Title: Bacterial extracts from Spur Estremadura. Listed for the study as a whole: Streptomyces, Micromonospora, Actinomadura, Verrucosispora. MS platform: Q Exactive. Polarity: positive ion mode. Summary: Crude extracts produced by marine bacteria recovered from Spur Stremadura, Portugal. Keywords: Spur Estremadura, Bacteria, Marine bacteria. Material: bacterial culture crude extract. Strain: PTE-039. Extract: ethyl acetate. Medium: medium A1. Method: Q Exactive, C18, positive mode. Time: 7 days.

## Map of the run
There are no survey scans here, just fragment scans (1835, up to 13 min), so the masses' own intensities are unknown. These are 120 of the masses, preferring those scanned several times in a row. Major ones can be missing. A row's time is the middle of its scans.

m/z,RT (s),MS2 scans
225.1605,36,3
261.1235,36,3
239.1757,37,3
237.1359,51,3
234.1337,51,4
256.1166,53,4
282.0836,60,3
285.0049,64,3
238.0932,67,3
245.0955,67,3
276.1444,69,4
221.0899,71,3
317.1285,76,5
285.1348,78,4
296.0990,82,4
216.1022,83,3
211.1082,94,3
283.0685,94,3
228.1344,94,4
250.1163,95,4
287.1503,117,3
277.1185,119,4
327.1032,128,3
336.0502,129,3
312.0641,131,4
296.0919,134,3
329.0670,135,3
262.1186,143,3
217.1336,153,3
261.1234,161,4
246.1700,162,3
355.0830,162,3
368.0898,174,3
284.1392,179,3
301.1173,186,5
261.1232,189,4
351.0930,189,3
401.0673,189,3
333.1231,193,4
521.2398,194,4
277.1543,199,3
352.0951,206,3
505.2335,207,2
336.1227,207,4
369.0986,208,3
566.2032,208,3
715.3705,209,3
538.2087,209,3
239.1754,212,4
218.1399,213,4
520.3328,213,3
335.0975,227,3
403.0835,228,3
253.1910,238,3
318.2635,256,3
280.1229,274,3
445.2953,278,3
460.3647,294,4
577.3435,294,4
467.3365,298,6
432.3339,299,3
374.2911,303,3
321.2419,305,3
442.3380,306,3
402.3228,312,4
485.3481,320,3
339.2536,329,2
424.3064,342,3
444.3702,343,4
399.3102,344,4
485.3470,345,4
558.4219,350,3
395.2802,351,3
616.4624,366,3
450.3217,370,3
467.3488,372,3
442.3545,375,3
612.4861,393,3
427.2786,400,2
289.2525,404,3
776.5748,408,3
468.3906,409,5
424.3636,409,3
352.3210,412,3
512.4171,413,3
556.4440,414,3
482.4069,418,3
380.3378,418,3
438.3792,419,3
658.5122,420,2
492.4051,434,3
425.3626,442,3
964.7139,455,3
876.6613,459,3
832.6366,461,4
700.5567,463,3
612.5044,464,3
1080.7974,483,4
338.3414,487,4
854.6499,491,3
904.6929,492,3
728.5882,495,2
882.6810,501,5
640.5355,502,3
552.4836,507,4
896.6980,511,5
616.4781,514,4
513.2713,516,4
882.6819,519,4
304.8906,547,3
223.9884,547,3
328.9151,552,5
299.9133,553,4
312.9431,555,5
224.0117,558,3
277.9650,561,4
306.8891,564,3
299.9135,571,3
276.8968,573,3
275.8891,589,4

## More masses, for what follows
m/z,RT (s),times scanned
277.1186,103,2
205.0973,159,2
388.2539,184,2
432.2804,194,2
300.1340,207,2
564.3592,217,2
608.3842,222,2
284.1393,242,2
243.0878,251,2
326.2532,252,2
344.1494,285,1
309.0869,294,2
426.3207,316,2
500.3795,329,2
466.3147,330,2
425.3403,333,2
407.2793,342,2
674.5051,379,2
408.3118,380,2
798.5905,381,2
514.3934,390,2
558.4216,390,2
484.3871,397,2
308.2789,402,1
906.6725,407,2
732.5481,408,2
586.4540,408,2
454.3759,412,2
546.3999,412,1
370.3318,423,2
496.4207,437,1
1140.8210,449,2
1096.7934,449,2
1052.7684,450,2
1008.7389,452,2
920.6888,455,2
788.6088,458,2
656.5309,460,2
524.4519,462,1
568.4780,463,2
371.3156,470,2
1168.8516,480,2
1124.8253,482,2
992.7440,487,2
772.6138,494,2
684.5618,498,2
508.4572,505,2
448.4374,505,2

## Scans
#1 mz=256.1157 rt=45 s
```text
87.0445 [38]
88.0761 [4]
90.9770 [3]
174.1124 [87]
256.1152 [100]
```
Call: Likely 2-[2-acetyloxyethyl(2-hydroxyethyl)amino]ethyl acetate, CC(=O)OCCN(CCO)CCOC(C)=O (C10H19NO5, [M+Na]+).
Ranked candidates for C10H19NO5 [M+Na]+: 2-[2-acetyloxyethyl(2-hydroxyethyl)amino]ethyl acetate, CC(=O)OCCN(CCO)CCOC(C)=O, p=0.79; something else, p=0.21
Peak assignments: 256.1152 precursor; 174.1124 C8H16NO3+ from *CCN(CCO)CCOC(C)=O; 88.0761 C4H10NO+; 87.0445 C4H7O2+ from *CCOC(C)=O

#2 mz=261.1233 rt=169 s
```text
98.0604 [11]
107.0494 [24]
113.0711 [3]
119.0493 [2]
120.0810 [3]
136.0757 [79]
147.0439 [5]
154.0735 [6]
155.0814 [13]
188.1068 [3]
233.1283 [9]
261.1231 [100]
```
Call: cyclo(tyrosyl-prolyl), C14H16N2O3, [M+H]+, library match (level 2). SMILES O=C1C(Cc2ccc(O)cc2)N=C(O)C2CCCN12. Class: Organic acids and derivatives > Carboxylic acids and derivatives.
Peak assignments: 261.1231 precursor; 233.1283 C13H17N2O2+; 188.1068 C12H14NO+; 155.0814 C7H11N2O2+ from *C1N=C(O)C2CCCN2C1=O; 147.0439 C9H7O2+; 136.0757 C8H10NO+ tyrosine immonium; 119.0493 C8H7O+; 113.0711 C5H9N2O+; 107.0494 C7H7O+ hydroxybenzyl; 98.0604 C5H8NO+

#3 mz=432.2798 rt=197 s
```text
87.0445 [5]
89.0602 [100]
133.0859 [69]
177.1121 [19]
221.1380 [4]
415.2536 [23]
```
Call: Likely Nonaethylene glycol, OCCOCCOCCOCCOCCOCCOCCOCCOCCO (C18H38O10, [M+NH4]+). Likely class: Organooxygen compounds.
Ranked candidates for C18H38O10 [M+NH4]+: Nonaethylene glycol, OCCOCCOCCOCCOCCOCCOCCOCCOCCO, p=0.88; something else, p=0.12
Peak assignments: 415.2536 C18H39O10+; 177.1121 C8H17O4+ from *CCOCCOCCOCCO; 133.0859 C6H13O3+ from *CCOCCOCCO; 89.0602 C4H9O2+ from *CCOCCO; 87.0445 C4H7O2+

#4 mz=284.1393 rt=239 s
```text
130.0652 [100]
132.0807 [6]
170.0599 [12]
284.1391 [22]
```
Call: Neutral formula C16H17N3O2 ([M+H]+); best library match cyclo(L-Trp-L-Pro), SMILES O=C1NC(Cc2c[nH]c3ccccc23)C(=O)N2CCCC12. A positional isomer or stereoisomer could give the same spectrum. (Organic acids and derivatives / Carboxylic acids and derivatives).
Peak assignments: 284.1391 precursor; 170.0599 C11H8NO+; 132.0807 C9H10N+ from *Cc1c[nH]c2ccccc12; 130.0652 C9H8N+ indolylmethyl (quinolinium)

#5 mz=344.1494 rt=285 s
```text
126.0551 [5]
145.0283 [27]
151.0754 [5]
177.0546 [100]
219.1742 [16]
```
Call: Level 3: C19H21NO5 | [M+H]+ | n-feruloyl-3-methoxytyramine or isomer | COc1cc(C=CC(O)=NCCc2ccc(O)c(OC)c2)ccc1O Ambiguous: Feruloyl O-methyldopamine (COc1ccc(CCNC(=O)C=Cc2ccc(O)c(OC)c2)cc1O) fits too. (Phenylpropanoids and polyketides > Cinnamic acids and derivatives).
Peak assignments: 177.0546 C10H9O3+; 151.0754 C9H11O2+; 145.0283 C9H5O2+

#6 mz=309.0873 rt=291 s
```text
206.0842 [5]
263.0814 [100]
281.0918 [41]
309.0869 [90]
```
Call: Likely Flazin, O=C(O)c1cc2c([nH]c3ccccc32)c(-c2ccc(CO)o2)n1 (C17H12N2O4, [M+H]+).
Ranked candidates for C17H12N2O4 [M+H]+: Flazin, O=C(O)c1cc2c([nH]c3ccccc32)c(-c2ccc(CO)o2)n1, p=0.76; something else, p=0.24
Peak assignments: 309.0869 precursor; 281.0918 C16H13N2O3+; 263.0814 C16H11N2O2+

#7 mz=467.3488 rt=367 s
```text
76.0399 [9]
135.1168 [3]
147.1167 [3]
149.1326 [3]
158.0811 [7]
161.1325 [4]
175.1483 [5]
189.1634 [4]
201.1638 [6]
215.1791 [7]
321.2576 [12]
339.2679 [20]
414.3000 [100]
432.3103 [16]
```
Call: [M+NH4]+ of C26H43NO5. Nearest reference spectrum Glycoursodeoxycholic acid, C(CC(=O)NCC(=O)O)C(C)C1CCC2C3C(O)CC4CC(O)CCC4(C)C3CCC12C; the fit is partial, so an isomer is as likely. (Steroids and steroid derivatives).
Peak assignments: 432.3103 C26H42NO4+; 414.3000 C26H40NO3+; 339.2679 C24H35O+; 321.2576 C24H33+; 215.1791 C16H23+; 201.1638 C15H21+; 189.1634 C14H21+; 175.1483 C13H19+; 161.1325 C12H17+; 158.0811 C7H12NO3+; 149.1326 C11H17+; 147.1167 C11H15+; 76.0399 C2H6NO2+

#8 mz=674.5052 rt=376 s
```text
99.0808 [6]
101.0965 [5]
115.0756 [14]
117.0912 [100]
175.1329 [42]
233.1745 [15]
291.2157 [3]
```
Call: Likely PPG (11), CC(O)COC(C)COC(C)COC(C)COC(C)COC(C)COC(C)COC(C)COC(C)COC(C)COC(C)CO (C33H68O12, [M+NH4]+). Likely class: Organooxygen compounds.
Ranked candidates for C33H68O12 [M+NH4]+: PPG (11), CC(O)COC(C)COC(C)COC(C)COC(C)COC(C)COC(C)COC(C)COC(C)COC(C)COC(C)CO, p=0.71; something else, p=0.29
Peak assignments: 233.1745 C12H25O4+; 175.1329 C9H19O3+; 117.0912 C6H13O2+; 115.0756 C6H11O2+; 101.0965 C6H13O+; 99.0808 C6H11O+

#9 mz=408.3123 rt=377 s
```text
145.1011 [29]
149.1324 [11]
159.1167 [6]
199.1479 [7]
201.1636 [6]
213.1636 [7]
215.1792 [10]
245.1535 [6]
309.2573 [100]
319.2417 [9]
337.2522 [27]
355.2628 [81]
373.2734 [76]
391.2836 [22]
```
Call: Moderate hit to 12-Ketolithocholic acid, CC(CCC(=O)O)C1CCC2C3CCC4CC(O)CCC4(C)C3CC(=O)C12C; C24H38O4 as [M+NH4]+. The formula is firmer than the structure. Belongs to Lipids and lipid-like molecules > Steroids and steroid derivatives.
Peak assignments: 391.2836 C24H39O4+; 373.2734 C24H37O3+; 355.2628 C24H35O2+; 337.2522 C24H33O+; 309.2573 C23H33+; 215.1792 C16H23+; 213.1636 C16H21+; 201.1636 C15H21+; 199.1479 C15H19+; 159.1167 C12H15+; 149.1324 C11H17+; 145.1011 C11H13+

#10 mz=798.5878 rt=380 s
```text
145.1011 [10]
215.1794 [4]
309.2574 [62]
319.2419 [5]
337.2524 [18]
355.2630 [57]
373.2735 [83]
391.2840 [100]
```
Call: Comes out with scan 9, and the two masses fit one molecule, C24H38O4, as [M+NH4]+ there and [2M+NH4]+ here. Likely 12-Ketolithocholic acid, CC(CCC(=O)O)C1CCC2C3CCC4CC(O)CCC4(C)C3CC(=O)C12C or a close isomer (C24H38O4, [2M+NH4]+). Likely class: Steroids and steroid derivatives. Another ion of the same compound would help confirm this.
Peak assignments: 391.2840 C24H39O4+; 373.2735 C24H37O3+; 355.2630 C24H35O2+; 337.2524 C24H33O+; 319.2419 C24H31+; 309.2574 C23H33+; 145.1011 C11H13+

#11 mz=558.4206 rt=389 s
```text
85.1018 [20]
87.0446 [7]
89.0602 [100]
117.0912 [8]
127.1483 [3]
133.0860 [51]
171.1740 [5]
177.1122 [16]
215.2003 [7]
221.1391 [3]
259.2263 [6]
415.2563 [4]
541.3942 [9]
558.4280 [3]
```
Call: [M+NH4]+ of C27H56O10; best candidate, uncertain: CCCCCCCCCOCCOCCOCCOCCOCCOCCOCCOCCOCCO. Likely class: Organooxygen compounds.
Ranked candidates for C27H56O10 [M+NH4]+: CCCCCCCCCOCCOCCOCCOCCOCCOCCOCCOCCOCCO, p=0.70; something else, p=0.30
Peak assignments: 541.3942 C27H57O10+; 259.2263 C15H31O3+; 215.2003 C13H27O2+; 177.1122 C8H17O4+; 171.1740 C11H23O+; 133.0860 C6H13O3+; 117.0912 C6H13O2+; 89.0602 C4H9O2+; 87.0446 C4H7O2+; 85.1018 C6H13+

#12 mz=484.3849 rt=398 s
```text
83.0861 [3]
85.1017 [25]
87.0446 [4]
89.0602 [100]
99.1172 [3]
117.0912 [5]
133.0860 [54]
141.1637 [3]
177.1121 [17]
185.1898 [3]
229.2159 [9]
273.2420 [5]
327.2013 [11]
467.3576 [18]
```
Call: Tentatively CCCCCCCCCCOCCOCCOCCOCCOCCOCCOCCO or a related isomer (C24H50O8, [M+NH4]+). Likely class: Organooxygen compounds.
Peak assignments: 467.3576 C24H51O8+; 327.2013 C14H31O8+; 229.2159 C14H29O2+; 177.1121 C8H17O4+; 133.0860 C6H13O3+; 117.0912 C6H13O2+; 89.0602 C4H9O2+; 87.0446 C4H7O2+; 85.1017 C6H13+

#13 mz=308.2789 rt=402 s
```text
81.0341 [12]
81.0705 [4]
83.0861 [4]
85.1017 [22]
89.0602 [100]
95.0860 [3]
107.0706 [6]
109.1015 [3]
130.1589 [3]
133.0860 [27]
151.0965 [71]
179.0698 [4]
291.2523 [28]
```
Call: Tentatively 2-[2-(2-decoxyethoxy)ethoxy]ethanol, CCCCCCCCCCOCCOCCOCCO or a related isomer (C16H34O4, [M+NH4]+). Likely class: Organooxygen compounds.
Peak assignments: 291.2523 C16H35O4+; 151.0965 C6H15O4+; 107.0706 C4H11O3+; 85.1017 C6H13+; 81.0705 C6H9+; 81.0341 C5H5O+

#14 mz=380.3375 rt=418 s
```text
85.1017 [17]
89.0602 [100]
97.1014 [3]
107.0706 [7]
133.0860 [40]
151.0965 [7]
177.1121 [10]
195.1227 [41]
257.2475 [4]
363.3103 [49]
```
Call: Likely 3,6,9,12-Tetraoxatetracosan-1-ol, CCCCCCCCCCCCOCCOCCOCCOCCO or a close isomer (C20H42O5, [M+NH4]+). Likely class: Organooxygen compounds.
Peak assignments: 363.3103 C20H43O5+; 195.1227 C8H19O5+; 151.0965 C6H15O4+; 107.0706 C4H11O3+; 85.1017 C6H13+

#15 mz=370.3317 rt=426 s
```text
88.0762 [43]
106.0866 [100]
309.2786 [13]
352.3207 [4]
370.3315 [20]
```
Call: Likely the lipid FA 18:1 amide of diethanolamine (C22H43NO3, [M+H]+).
Peak assignments: 370.3315 precursor; 309.2786 C20H37O2+; 106.0866 C4H12NO2+; 88.0762 C4H10NO+

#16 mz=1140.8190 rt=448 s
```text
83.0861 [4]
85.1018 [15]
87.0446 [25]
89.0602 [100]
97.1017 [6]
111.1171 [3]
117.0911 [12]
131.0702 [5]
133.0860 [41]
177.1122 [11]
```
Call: Tentatively Polyethylene glycol cetyl ether, CCCCCCCCCCCCCCCCOCCOCCOCCOCCOCCOCCOCCOCCOCCOCCOCCOCCOCCOCCOCCOCCOCCOCCOCCOCCO or a related isomer (C56H114O21, [M+NH4]+).
Ranked candidates for C56H114O21 [M+NH4]+: Polyethylene glycol cetyl ether, CCCCCCCCCCCCCCCCOCCOCCOCCOCCOCCOCCOCCOCCOCCOCCOCCOCCOCCOCCOCCOCCOCCOCCOCCOCCO, p=0.37; something else, p=0.63
Peak assignments: 177.1122 C8H17O4+; 133.0860 C6H13O3+; 131.0702 C6H11O3+; 117.0911 C6H13O2+; 97.1017 C7H13+; 89.0602 C4H9O2+; 87.0446 C4H7O2+; 85.1018 C6H13+; 83.0861 C6H11+

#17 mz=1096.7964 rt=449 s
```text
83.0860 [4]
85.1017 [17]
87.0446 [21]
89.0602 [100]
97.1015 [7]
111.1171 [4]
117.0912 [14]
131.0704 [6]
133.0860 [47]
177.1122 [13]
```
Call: Tentatively CCCCCCCCCCCCCCCCOCCOCCOCCOCCOCCOCCOCCOCCOCCOCCOCCOCCOCCOCCOCCOCCOCCOCCOCCO or a related isomer (C54H110O20, [M+NH4]+).
Ranked candidates for C54H110O20 [M+NH4]+: CCCCCCCCCCCCCCCCOCCOCCOCCOCCOCCOCCOCCOCCOCCOCCOCCOCCOCCOCCOCCOCCOCCOCCOCCO, p=0.36; something else, p=0.64
Peak assignments: 177.1122 C8H17O4+; 133.0860 C6H13O3+; 131.0704 C6H11O3+; 117.0912 C6H13O2+; 111.1171 C8H15+; 97.1015 C7H13+; 89.0602 C4H9O2+; 87.0446 C4H7O2+; 85.1017 C6H13+

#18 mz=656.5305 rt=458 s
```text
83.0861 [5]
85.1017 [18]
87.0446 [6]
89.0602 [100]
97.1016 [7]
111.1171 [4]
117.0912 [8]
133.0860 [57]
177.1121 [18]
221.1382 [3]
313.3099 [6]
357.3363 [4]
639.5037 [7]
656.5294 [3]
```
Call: Tentatively CCCCCCCCCCCCCCCCOCCOCCOCCOCCOCCOCCOCCOCCOCCO or a related isomer (C34H70O10, [M+NH4]+). Likely class: Organooxygen compounds.
Peak assignments: 656.5294 precursor; 639.5037 C34H71O10+; 313.3099 C20H41O2+; 117.0912 C6H13O2+; 111.1171 C8H15+; 97.1016 C7H13+; 87.0446 C4H7O2+; 85.1017 C6H13+; 83.0861 C6H11+

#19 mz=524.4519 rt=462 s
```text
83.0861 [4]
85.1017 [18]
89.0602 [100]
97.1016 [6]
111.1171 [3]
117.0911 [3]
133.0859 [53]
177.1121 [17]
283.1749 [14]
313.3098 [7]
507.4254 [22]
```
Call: Tentatively CCCCCCCCCCCCCCCCOCCOCCOCCOCCOCCOCCO or a related isomer (C28H58O7, [M+NH4]+). Likely class: Organooxygen compounds.
Peak assignments: 507.4254 C28H59O7+; 283.1749 C12H27O7+; 97.1016 C7H13+; 85.1017 C6H13+; 83.0861 C6H11+

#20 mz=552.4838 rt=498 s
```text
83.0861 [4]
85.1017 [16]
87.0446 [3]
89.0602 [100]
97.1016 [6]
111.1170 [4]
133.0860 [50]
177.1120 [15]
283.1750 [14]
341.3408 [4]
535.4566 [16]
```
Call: Likely CCCCCCCCCCCCCCCCCCOCCOCCOCCOCCOCCOCCO or a close isomer (C30H62O7, [M+NH4]+). Likely class: Organooxygen compounds.
Peak assignments: 535.4566 C30H63O7+; 283.1750 C12H27O7+; 97.1016 C7H13+; 85.1017 C6H13+; 83.0861 C6H11+

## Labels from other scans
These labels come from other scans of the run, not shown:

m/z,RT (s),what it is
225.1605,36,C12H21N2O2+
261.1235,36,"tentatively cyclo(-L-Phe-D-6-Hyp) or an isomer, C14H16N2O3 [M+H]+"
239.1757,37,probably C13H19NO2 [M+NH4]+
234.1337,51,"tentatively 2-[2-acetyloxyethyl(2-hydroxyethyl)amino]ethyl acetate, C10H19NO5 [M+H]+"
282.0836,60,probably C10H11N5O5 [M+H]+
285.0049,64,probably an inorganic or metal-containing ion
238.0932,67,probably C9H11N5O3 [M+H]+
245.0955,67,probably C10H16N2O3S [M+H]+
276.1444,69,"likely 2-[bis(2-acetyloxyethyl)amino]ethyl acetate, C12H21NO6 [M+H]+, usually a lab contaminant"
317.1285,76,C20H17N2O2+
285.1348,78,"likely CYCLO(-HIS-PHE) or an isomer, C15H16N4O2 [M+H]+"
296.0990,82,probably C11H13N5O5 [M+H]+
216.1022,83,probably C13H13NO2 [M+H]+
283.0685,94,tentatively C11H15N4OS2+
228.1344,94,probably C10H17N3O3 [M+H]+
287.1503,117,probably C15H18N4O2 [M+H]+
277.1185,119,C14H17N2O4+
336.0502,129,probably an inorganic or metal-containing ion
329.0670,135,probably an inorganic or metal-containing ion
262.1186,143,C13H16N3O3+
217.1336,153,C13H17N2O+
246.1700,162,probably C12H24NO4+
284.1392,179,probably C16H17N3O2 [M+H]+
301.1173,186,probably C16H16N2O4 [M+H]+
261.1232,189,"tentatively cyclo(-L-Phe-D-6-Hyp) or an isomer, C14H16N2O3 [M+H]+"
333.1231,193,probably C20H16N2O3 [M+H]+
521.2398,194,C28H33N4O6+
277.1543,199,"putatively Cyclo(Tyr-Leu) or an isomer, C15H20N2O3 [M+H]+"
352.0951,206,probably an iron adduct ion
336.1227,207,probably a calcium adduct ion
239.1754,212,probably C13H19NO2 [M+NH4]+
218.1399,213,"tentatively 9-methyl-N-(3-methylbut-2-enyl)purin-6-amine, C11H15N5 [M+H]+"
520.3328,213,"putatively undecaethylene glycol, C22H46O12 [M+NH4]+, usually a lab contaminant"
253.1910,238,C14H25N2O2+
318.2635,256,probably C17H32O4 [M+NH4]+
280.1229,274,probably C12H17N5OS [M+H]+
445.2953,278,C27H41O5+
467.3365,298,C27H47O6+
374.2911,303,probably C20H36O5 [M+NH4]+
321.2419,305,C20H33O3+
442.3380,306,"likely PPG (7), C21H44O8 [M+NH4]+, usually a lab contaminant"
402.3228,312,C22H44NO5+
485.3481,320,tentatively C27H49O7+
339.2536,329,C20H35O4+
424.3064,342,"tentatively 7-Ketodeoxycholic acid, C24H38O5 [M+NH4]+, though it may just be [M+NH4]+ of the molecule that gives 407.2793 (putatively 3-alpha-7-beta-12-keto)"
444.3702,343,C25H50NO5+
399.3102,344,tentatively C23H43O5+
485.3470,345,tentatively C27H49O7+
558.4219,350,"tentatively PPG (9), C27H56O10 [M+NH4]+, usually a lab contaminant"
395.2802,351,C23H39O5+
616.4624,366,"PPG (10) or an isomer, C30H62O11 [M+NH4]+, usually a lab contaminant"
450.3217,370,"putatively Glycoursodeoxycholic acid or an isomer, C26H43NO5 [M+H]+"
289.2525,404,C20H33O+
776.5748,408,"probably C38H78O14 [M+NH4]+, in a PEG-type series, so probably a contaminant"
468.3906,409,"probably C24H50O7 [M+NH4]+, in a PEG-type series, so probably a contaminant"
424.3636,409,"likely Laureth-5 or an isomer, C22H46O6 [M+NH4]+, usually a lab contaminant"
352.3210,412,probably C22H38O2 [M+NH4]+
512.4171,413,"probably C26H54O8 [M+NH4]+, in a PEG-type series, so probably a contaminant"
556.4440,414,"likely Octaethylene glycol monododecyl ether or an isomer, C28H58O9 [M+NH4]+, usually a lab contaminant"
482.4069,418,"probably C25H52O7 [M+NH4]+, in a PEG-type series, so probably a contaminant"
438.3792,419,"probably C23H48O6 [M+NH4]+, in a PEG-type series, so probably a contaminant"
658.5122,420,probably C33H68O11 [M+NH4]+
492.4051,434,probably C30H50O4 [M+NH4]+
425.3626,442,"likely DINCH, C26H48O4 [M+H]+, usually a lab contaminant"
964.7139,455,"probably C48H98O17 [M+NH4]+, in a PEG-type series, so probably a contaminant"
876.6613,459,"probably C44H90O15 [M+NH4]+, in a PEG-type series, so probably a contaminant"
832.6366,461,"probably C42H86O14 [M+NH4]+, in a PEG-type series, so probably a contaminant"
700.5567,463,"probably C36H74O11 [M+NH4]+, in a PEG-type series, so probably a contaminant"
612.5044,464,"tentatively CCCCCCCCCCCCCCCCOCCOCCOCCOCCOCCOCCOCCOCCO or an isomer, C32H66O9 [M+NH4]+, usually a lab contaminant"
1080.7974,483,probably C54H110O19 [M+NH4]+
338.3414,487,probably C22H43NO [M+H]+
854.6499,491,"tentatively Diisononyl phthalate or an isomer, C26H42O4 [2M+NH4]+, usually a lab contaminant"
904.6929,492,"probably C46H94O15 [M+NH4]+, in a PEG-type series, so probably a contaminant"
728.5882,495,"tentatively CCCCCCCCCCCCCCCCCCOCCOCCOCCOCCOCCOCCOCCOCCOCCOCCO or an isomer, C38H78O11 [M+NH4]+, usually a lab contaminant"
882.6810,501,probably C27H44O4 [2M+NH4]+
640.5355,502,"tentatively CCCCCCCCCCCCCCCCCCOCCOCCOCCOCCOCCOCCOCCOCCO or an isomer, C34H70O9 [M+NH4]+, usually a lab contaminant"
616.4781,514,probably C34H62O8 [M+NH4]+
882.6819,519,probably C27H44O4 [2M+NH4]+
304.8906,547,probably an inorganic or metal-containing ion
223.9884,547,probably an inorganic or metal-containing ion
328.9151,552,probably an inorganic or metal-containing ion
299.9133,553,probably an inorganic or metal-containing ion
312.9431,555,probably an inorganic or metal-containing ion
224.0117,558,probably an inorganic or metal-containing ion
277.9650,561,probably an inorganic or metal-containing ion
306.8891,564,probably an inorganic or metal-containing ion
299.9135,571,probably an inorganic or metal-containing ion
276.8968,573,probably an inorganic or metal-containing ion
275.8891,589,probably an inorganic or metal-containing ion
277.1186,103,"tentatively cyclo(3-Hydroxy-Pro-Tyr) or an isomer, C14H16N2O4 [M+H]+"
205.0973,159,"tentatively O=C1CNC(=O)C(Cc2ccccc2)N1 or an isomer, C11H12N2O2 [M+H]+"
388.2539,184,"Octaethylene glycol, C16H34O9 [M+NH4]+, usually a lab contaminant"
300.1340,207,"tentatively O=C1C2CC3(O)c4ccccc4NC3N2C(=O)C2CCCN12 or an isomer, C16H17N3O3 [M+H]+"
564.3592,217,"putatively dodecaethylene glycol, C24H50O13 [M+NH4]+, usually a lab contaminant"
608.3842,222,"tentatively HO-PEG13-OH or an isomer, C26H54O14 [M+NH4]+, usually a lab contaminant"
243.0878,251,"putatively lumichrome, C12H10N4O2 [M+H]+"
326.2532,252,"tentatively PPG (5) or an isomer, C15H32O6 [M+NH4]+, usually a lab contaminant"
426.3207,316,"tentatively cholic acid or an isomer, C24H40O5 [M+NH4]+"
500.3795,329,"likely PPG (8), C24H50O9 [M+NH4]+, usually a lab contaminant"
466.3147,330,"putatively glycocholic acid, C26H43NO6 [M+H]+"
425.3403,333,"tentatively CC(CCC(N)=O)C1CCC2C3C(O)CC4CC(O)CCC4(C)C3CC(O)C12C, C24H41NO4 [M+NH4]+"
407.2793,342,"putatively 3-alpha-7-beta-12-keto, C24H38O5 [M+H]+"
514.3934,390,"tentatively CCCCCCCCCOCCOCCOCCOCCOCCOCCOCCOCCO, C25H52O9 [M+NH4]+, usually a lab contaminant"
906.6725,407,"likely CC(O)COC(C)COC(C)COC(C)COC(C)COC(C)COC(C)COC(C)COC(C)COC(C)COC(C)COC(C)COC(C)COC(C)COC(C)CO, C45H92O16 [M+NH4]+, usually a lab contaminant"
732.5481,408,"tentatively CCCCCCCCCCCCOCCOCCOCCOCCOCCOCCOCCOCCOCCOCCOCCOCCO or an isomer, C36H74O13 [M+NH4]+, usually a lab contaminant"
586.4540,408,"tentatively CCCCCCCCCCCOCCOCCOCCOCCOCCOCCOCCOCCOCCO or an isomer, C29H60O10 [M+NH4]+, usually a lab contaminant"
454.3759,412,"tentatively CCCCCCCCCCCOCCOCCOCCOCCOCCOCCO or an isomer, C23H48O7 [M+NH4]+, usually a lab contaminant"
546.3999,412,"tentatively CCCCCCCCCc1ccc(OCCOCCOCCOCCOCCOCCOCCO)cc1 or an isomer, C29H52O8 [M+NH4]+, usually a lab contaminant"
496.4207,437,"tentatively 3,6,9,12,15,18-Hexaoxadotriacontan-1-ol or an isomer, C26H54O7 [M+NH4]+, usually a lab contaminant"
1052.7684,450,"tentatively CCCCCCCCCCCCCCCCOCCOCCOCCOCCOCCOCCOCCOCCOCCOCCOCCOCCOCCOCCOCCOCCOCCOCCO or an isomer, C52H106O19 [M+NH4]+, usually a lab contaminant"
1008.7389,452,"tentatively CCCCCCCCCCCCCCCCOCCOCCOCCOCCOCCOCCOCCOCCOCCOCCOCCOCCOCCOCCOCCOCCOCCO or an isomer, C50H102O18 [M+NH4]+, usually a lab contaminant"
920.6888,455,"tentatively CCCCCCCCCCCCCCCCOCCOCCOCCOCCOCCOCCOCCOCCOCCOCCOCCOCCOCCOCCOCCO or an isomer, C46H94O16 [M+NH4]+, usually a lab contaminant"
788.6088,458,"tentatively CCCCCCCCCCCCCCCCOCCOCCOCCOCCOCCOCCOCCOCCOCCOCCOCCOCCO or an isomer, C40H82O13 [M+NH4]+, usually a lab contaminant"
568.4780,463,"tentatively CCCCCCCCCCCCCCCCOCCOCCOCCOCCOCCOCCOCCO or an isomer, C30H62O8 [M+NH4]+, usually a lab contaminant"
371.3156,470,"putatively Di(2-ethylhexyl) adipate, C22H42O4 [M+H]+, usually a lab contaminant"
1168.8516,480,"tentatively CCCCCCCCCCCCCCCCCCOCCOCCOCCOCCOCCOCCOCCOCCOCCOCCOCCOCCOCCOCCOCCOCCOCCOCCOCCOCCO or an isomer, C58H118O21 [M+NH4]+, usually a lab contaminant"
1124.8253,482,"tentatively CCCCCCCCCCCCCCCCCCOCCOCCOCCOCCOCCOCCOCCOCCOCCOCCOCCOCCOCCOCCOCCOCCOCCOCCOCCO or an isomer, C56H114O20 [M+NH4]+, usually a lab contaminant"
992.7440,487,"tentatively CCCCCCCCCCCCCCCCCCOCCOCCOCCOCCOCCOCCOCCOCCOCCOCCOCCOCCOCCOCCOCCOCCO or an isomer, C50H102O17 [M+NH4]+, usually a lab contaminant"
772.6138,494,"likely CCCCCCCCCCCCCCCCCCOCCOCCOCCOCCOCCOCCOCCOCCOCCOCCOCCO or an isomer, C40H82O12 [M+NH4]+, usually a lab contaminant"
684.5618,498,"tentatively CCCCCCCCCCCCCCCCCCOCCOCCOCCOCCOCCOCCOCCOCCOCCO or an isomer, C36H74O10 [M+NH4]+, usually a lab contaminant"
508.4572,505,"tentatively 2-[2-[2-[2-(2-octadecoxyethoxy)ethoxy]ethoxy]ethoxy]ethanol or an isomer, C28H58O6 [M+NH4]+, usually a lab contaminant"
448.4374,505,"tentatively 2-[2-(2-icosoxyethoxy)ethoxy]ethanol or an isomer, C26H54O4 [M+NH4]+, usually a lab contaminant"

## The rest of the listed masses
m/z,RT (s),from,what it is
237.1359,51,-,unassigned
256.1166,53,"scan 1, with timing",probably [M+Na]+ of the molecule that gives 234.1337 (C10H19NO5)
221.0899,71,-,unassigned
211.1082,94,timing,probably [M+H-NH3]+ of the molecule that gives 228.1344 (C10H17N3O3)
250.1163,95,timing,probably [M+Na]+ of the molecule that gives 228.1344 (C10H17N3O3)
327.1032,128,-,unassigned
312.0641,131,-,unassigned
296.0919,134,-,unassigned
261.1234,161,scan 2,"putatively cyclo(tyrosyl-prolyl), C14H16N2O3 [M+H]+"
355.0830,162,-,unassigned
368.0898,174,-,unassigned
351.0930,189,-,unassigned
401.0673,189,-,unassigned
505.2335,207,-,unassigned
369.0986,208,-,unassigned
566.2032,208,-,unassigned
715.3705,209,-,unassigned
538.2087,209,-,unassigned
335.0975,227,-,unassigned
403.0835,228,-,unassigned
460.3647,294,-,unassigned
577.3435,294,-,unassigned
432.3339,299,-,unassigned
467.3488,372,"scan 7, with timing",probably [M+NH4]+ of the molecule that gives 450.3217 (putatively Glycoursodeoxycholic acid or an isomer)
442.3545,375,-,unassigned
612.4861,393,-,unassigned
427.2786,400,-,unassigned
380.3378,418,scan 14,"likely 3,6,9,12-Tetraoxatetracosan-1-ol or an isomer, C20H42O5 [M+NH4]+, usually a lab contaminant"
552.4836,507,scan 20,"likely CCCCCCCCCCCCCCCCCCOCCOCCOCCOCCOCCOCCO or an isomer, C30H62O7 [M+NH4]+, usually a lab contaminant"
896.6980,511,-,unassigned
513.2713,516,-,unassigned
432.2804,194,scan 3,"likely Nonaethylene glycol, C18H38O10 [M+NH4]+, usually a lab contaminant"
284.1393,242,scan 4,"putatively cyclo(L-Trp-L-Pro), C16H17N3O2 [M+H]+"
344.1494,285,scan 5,"tentatively n-feruloyl-3-methoxytyramine or an isomer, C19H21NO5 [M+H]+"
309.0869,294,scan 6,"likely Flazin, C17H12N2O4 [M+H]+"
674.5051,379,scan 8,"likely PPG (11), C33H68O12 [M+NH4]+, usually a lab contaminant"
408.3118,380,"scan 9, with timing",probably [M+NH4]+ of the molecule that gives 798.5905 (likely 12-Ketolithocholic acid or an isomer)
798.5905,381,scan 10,"likely 12-Ketolithocholic acid or an isomer, C24H38O4 [2M+NH4]+"
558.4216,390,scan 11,"tentatively CCCCCCCCCOCCOCCOCCOCCOCCOCCOCCOCCOCCO, C27H56O10 [M+NH4]+, usually a lab contaminant"
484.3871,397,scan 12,"tentatively CCCCCCCCCCOCCOCCOCCOCCOCCOCCOCCO or an isomer, C24H50O8 [M+NH4]+, usually a lab contaminant"
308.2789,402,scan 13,"tentatively 2-[2-(2-decoxyethoxy)ethoxy]ethanol or an isomer, C16H34O4 [M+NH4]+, usually a lab contaminant"
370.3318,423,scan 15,"likely FA 18:1 amide of diethanolamine, C22H43NO3 [M+H]+, usually a lab contaminant"
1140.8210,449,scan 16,"tentatively Polyethylene glycol cetyl ether or an isomer, C56H114O21 [M+NH4]+, usually a lab contaminant"
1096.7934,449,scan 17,"tentatively CCCCCCCCCCCCCCCCOCCOCCOCCOCCOCCOCCOCCOCCOCCOCCOCCOCCOCCOCCOCCOCCOCCOCCOCCO or an isomer, C54H110O20 [M+NH4]+, usually a lab contaminant"
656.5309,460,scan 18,"tentatively CCCCCCCCCCCCCCCCOCCOCCOCCOCCOCCOCCOCCOCCOCCO or an isomer, C34H70O10 [M+NH4]+, usually a lab contaminant"
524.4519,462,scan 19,"tentatively CCCCCCCCCCCCCCCCOCCOCCOCCOCCOCCOCCO or an isomer, C28H58O7 [M+NH4]+, usually a lab contaminant"

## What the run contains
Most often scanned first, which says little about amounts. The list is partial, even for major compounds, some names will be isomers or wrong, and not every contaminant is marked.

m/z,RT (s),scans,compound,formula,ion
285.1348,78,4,likely CYCLO(-HIS-PHE) or an isomer,C15H16N4O2,[M+H]+
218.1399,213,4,tentatively 9-methyl-N-(3-methylbut-2-enyl)purin-6-amine,C11H15N5,[M+H]+
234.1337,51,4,tentatively 2-[2-acetyloxyethyl(2-hydroxyethyl)amino]ethyl acetate,C10H19NO5,[M+H]+
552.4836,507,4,"likely CCCCCCCCCCCCCCCCCCOCCOCCOCCOCCOCCOCCO or an isomer, usually a lab contaminant",C30H62O7,[M+NH4]+
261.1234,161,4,putatively cyclo(tyrosyl-prolyl),C14H16N2O3,[M+H]+
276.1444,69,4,"likely 2-[bis(2-acetyloxyethyl)amino]ethyl acetate, usually a lab contaminant",C12H21NO6,[M+H]+
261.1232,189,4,tentatively cyclo(-L-Phe-D-6-Hyp) or an isomer,C14H16N2O3,[M+H]+
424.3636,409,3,"likely Laureth-5 or an isomer, usually a lab contaminant",C22H46O6,[M+NH4]+
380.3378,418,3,"likely 3,6,9,12-Tetraoxatetracosan-1-ol or an isomer, usually a lab contaminant",C20H42O5,[M+NH4]+
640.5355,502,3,"tentatively CCCCCCCCCCCCCCCCCCOCCOCCOCCOCCOCCOCCOCCOCCO or an isomer, usually a lab contaminant",C34H70O9,[M+NH4]+
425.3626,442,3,"likely DINCH, usually a lab contaminant",C26H48O4,[M+H]+
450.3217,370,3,putatively Glycoursodeoxycholic acid or an isomer,C26H43NO5,[M+H]+
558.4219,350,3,"tentatively PPG (9), usually a lab contaminant",C27H56O10,[M+NH4]+
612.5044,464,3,"tentatively CCCCCCCCCCCCCCCCOCCOCCOCCOCCOCCOCCOCCOCCO or an isomer, usually a lab contaminant",C32H66O9,[M+NH4]+
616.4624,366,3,"PPG (10) or an isomer, usually a lab contaminant",C30H62O11,[M+NH4]+
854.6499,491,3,"tentatively Diisononyl phthalate or an isomer, usually a lab contaminant",C26H42O4,[2M+NH4]+
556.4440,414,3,"likely Octaethylene glycol monododecyl ether or an isomer, usually a lab contaminant",C28H58O9,[M+NH4]+
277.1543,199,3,putatively Cyclo(Tyr-Leu) or an isomer,C15H20N2O3,[M+H]+
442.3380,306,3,"likely PPG (7), usually a lab contaminant",C21H44O8,[M+NH4]+
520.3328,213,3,"putatively undecaethylene glycol, usually a lab contaminant",C22H46O12,[M+NH4]+
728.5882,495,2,"tentatively CCCCCCCCCCCCCCCCCCOCCOCCOCCOCCOCCOCCOCCOCCOCCOCCO or an isomer, usually a lab contaminant",C38H78O11,[M+NH4]+
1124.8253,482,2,"tentatively CCCCCCCCCCCCCCCCCCOCCOCCOCCOCCOCCOCCOCCOCCOCCOCCOCCOCCOCCOCCOCCOCCOCCOCCOCCO or an isomer, usually a lab contaminant",C56H114O20,[M+NH4]+
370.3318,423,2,"likely FA 18:1 amide of diethanolamine, usually a lab contaminant",C22H43NO3,[M+H]+
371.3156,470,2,"putatively Di(2-ethylhexyl) adipate, usually a lab contaminant",C22H42O4,[M+H]+
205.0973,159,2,tentatively O=C1CNC(=O)C(Cc2ccccc2)N1 or an isomer,C11H12N2O2,[M+H]+
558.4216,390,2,"tentatively CCCCCCCCCOCCOCCOCCOCCOCCOCCOCCOCCOCCO, usually a lab contaminant",C27H56O10,[M+NH4]+
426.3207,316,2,tentatively cholic acid or an isomer,C24H40O5,[M+NH4]+
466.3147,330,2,putatively glycocholic acid,C26H43NO6,[M+H]+
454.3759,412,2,"tentatively CCCCCCCCCCCOCCOCCOCCOCCOCCOCCO or an isomer, usually a lab contaminant",C23H48O7,[M+NH4]+
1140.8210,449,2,"tentatively Polyethylene glycol cetyl ether or an isomer, usually a lab contaminant",C56H114O21,[M+NH4]+
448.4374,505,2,"tentatively 2-[2-(2-icosoxyethoxy)ethoxy]ethanol or an isomer, usually a lab contaminant",C26H54O4,[M+NH4]+
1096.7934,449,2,"tentatively CCCCCCCCCCCCCCCCOCCOCCOCCOCCOCCOCCOCCOCCOCCOCCOCCOCCOCCOCCOCCOCCOCCOCCOCCO or an isomer, usually a lab contaminant",C54H110O20,[M+NH4]+
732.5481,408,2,"tentatively CCCCCCCCCCCCOCCOCCOCCOCCOCCOCCOCCOCCOCCOCCOCCOCCO or an isomer, usually a lab contaminant",C36H74O13,[M+NH4]+
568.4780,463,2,"tentatively CCCCCCCCCCCCCCCCOCCOCCOCCOCCOCCOCCOCCO or an isomer, usually a lab contaminant",C30H62O8,[M+NH4]+
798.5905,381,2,likely 12-Ketolithocholic acid or an isomer,C24H38O4,[2M+NH4]+
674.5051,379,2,"likely PPG (11), usually a lab contaminant",C33H68O12,[M+NH4]+
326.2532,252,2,"tentatively PPG (5) or an isomer, usually a lab contaminant",C15H32O6,[M+NH4]+
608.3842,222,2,"tentatively HO-PEG13-OH or an isomer, usually a lab contaminant",C26H54O14,[M+NH4]+
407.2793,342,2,putatively 3-alpha-7-beta-12-keto,C24H38O5,[M+H]+
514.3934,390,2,"tentatively CCCCCCCCCOCCOCCOCCOCCOCCOCCOCCOCCO, usually a lab contaminant",C25H52O9,[M+NH4]+
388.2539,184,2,"Octaethylene glycol, usually a lab contaminant",C16H34O9,[M+NH4]+
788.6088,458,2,"tentatively CCCCCCCCCCCCCCCCOCCOCCOCCOCCOCCOCCOCCOCCOCCOCCOCCOCCO or an isomer, usually a lab contaminant",C40H82O13,[M+NH4]+
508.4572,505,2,"tentatively 2-[2-[2-[2-(2-octadecoxyethoxy)ethoxy]ethoxy]ethoxy]ethanol or an isomer, usually a lab contaminant",C28H58O6,[M+NH4]+
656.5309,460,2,"tentatively CCCCCCCCCCCCCCCCOCCOCCOCCOCCOCCOCCOCCOCCOCCO or an isomer, usually a lab contaminant",C34H70O10,[M+NH4]+
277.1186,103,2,tentatively cyclo(3-Hydroxy-Pro-Tyr) or an isomer,C14H16N2O4,[M+H]+
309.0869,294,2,likely Flazin,C17H12N2O4,[M+H]+
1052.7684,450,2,"tentatively CCCCCCCCCCCCCCCCOCCOCCOCCOCCOCCOCCOCCOCCOCCOCCOCCOCCOCCOCCOCCOCCOCCOCCO or an isomer, usually a lab contaminant",C52H106O19,[M+NH4]+
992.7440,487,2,"tentatively CCCCCCCCCCCCCCCCCCOCCOCCOCCOCCOCCOCCOCCOCCOCCOCCOCCOCCOCCOCCOCCOCCO or an isomer, usually a lab contaminant",C50H102O17,[M+NH4]+
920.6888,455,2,"tentatively CCCCCCCCCCCCCCCCOCCOCCOCCOCCOCCOCCOCCOCCOCCOCCOCCOCCOCCOCCOCCO or an isomer, usually a lab contaminant",C46H94O16,[M+NH4]+
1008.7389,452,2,"tentatively CCCCCCCCCCCCCCCCOCCOCCOCCOCCOCCOCCOCCOCCOCCOCCOCCOCCOCCOCCOCCOCCOCCO or an isomer, usually a lab contaminant",C50H102O18,[M+NH4]+
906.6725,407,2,"likely CC(O)COC(C)COC(C)COC(C)COC(C)COC(C)COC(C)COC(C)COC(C)COC(C)COC(C)COC(C)COC(C)COC(C)COC(C)CO, usually a lab contaminant",C45H92O16,[M+NH4]+
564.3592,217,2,"putatively dodecaethylene glycol, usually a lab contaminant",C24H50O13,[M+NH4]+
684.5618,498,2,"tentatively CCCCCCCCCCCCCCCCCCOCCOCCOCCOCCOCCOCCOCCOCCOCCO or an isomer, usually a lab contaminant",C36H74O10,[M+NH4]+
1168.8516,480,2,"tentatively CCCCCCCCCCCCCCCCCCOCCOCCOCCOCCOCCOCCOCCOCCOCCOCCOCCOCCOCCOCCOCCOCCOCCOCCOCCOCCO or an isomer, usually a lab contaminant",C58H118O21,[M+NH4]+
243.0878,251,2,putatively lumichrome,C12H10N4O2,[M+H]+
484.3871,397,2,"tentatively CCCCCCCCCCOCCOCCOCCOCCOCCOCCOCCO or an isomer, usually a lab contaminant",C24H50O8,[M+NH4]+
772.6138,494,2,"likely CCCCCCCCCCCCCCCCCCOCCOCCOCCOCCOCCOCCOCCOCCOCCOCCOCCO or an isomer, usually a lab contaminant",C40H82O12,[M+NH4]+
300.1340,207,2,tentatively O=C1C2CC3(O)c4ccccc4NC3N2C(=O)C2CCCN12 or an isomer,C16H17N3O3,[M+H]+
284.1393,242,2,putatively cyclo(L-Trp-L-Pro),C16H17N3O2,[M+H]+
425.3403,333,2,tentatively CC(CCC(N)=O)C1CCC2C3C(O)CC4CC(O)CCC4(C)C3CC(O)C12C,C24H41NO4,[M+NH4]+
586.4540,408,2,"tentatively CCCCCCCCCCCOCCOCCOCCOCCOCCOCCOCCOCCOCCO or an isomer, usually a lab contaminant",C29H60O10,[M+NH4]+
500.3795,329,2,"likely PPG (8), usually a lab contaminant",C24H50O9,[M+NH4]+
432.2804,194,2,"likely Nonaethylene glycol, usually a lab contaminant",C18H38O10,[M+NH4]+
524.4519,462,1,"tentatively CCCCCCCCCCCCCCCCOCCOCCOCCOCCOCCOCCO or an isomer, usually a lab contaminant",C28H58O7,[M+NH4]+
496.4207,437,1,"tentatively 3,6,9,12,15,18-Hexaoxadotriacontan-1-ol or an isomer, usually a lab contaminant",C26H54O7,[M+NH4]+
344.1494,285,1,tentatively n-feruloyl-3-methoxytyramine or an isomer,C19H21NO5,[M+H]+
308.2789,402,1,"tentatively 2-[2-(2-decoxyethoxy)ethoxy]ethanol or an isomer, usually a lab contaminant",C16H34O4,[M+NH4]+
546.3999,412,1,"tentatively CCCCCCCCCc1ccc(OCCOCCOCCOCCOCCOCCOCCO)cc1 or an isomer, usually a lab contaminant",C29H52O8,[M+NH4]+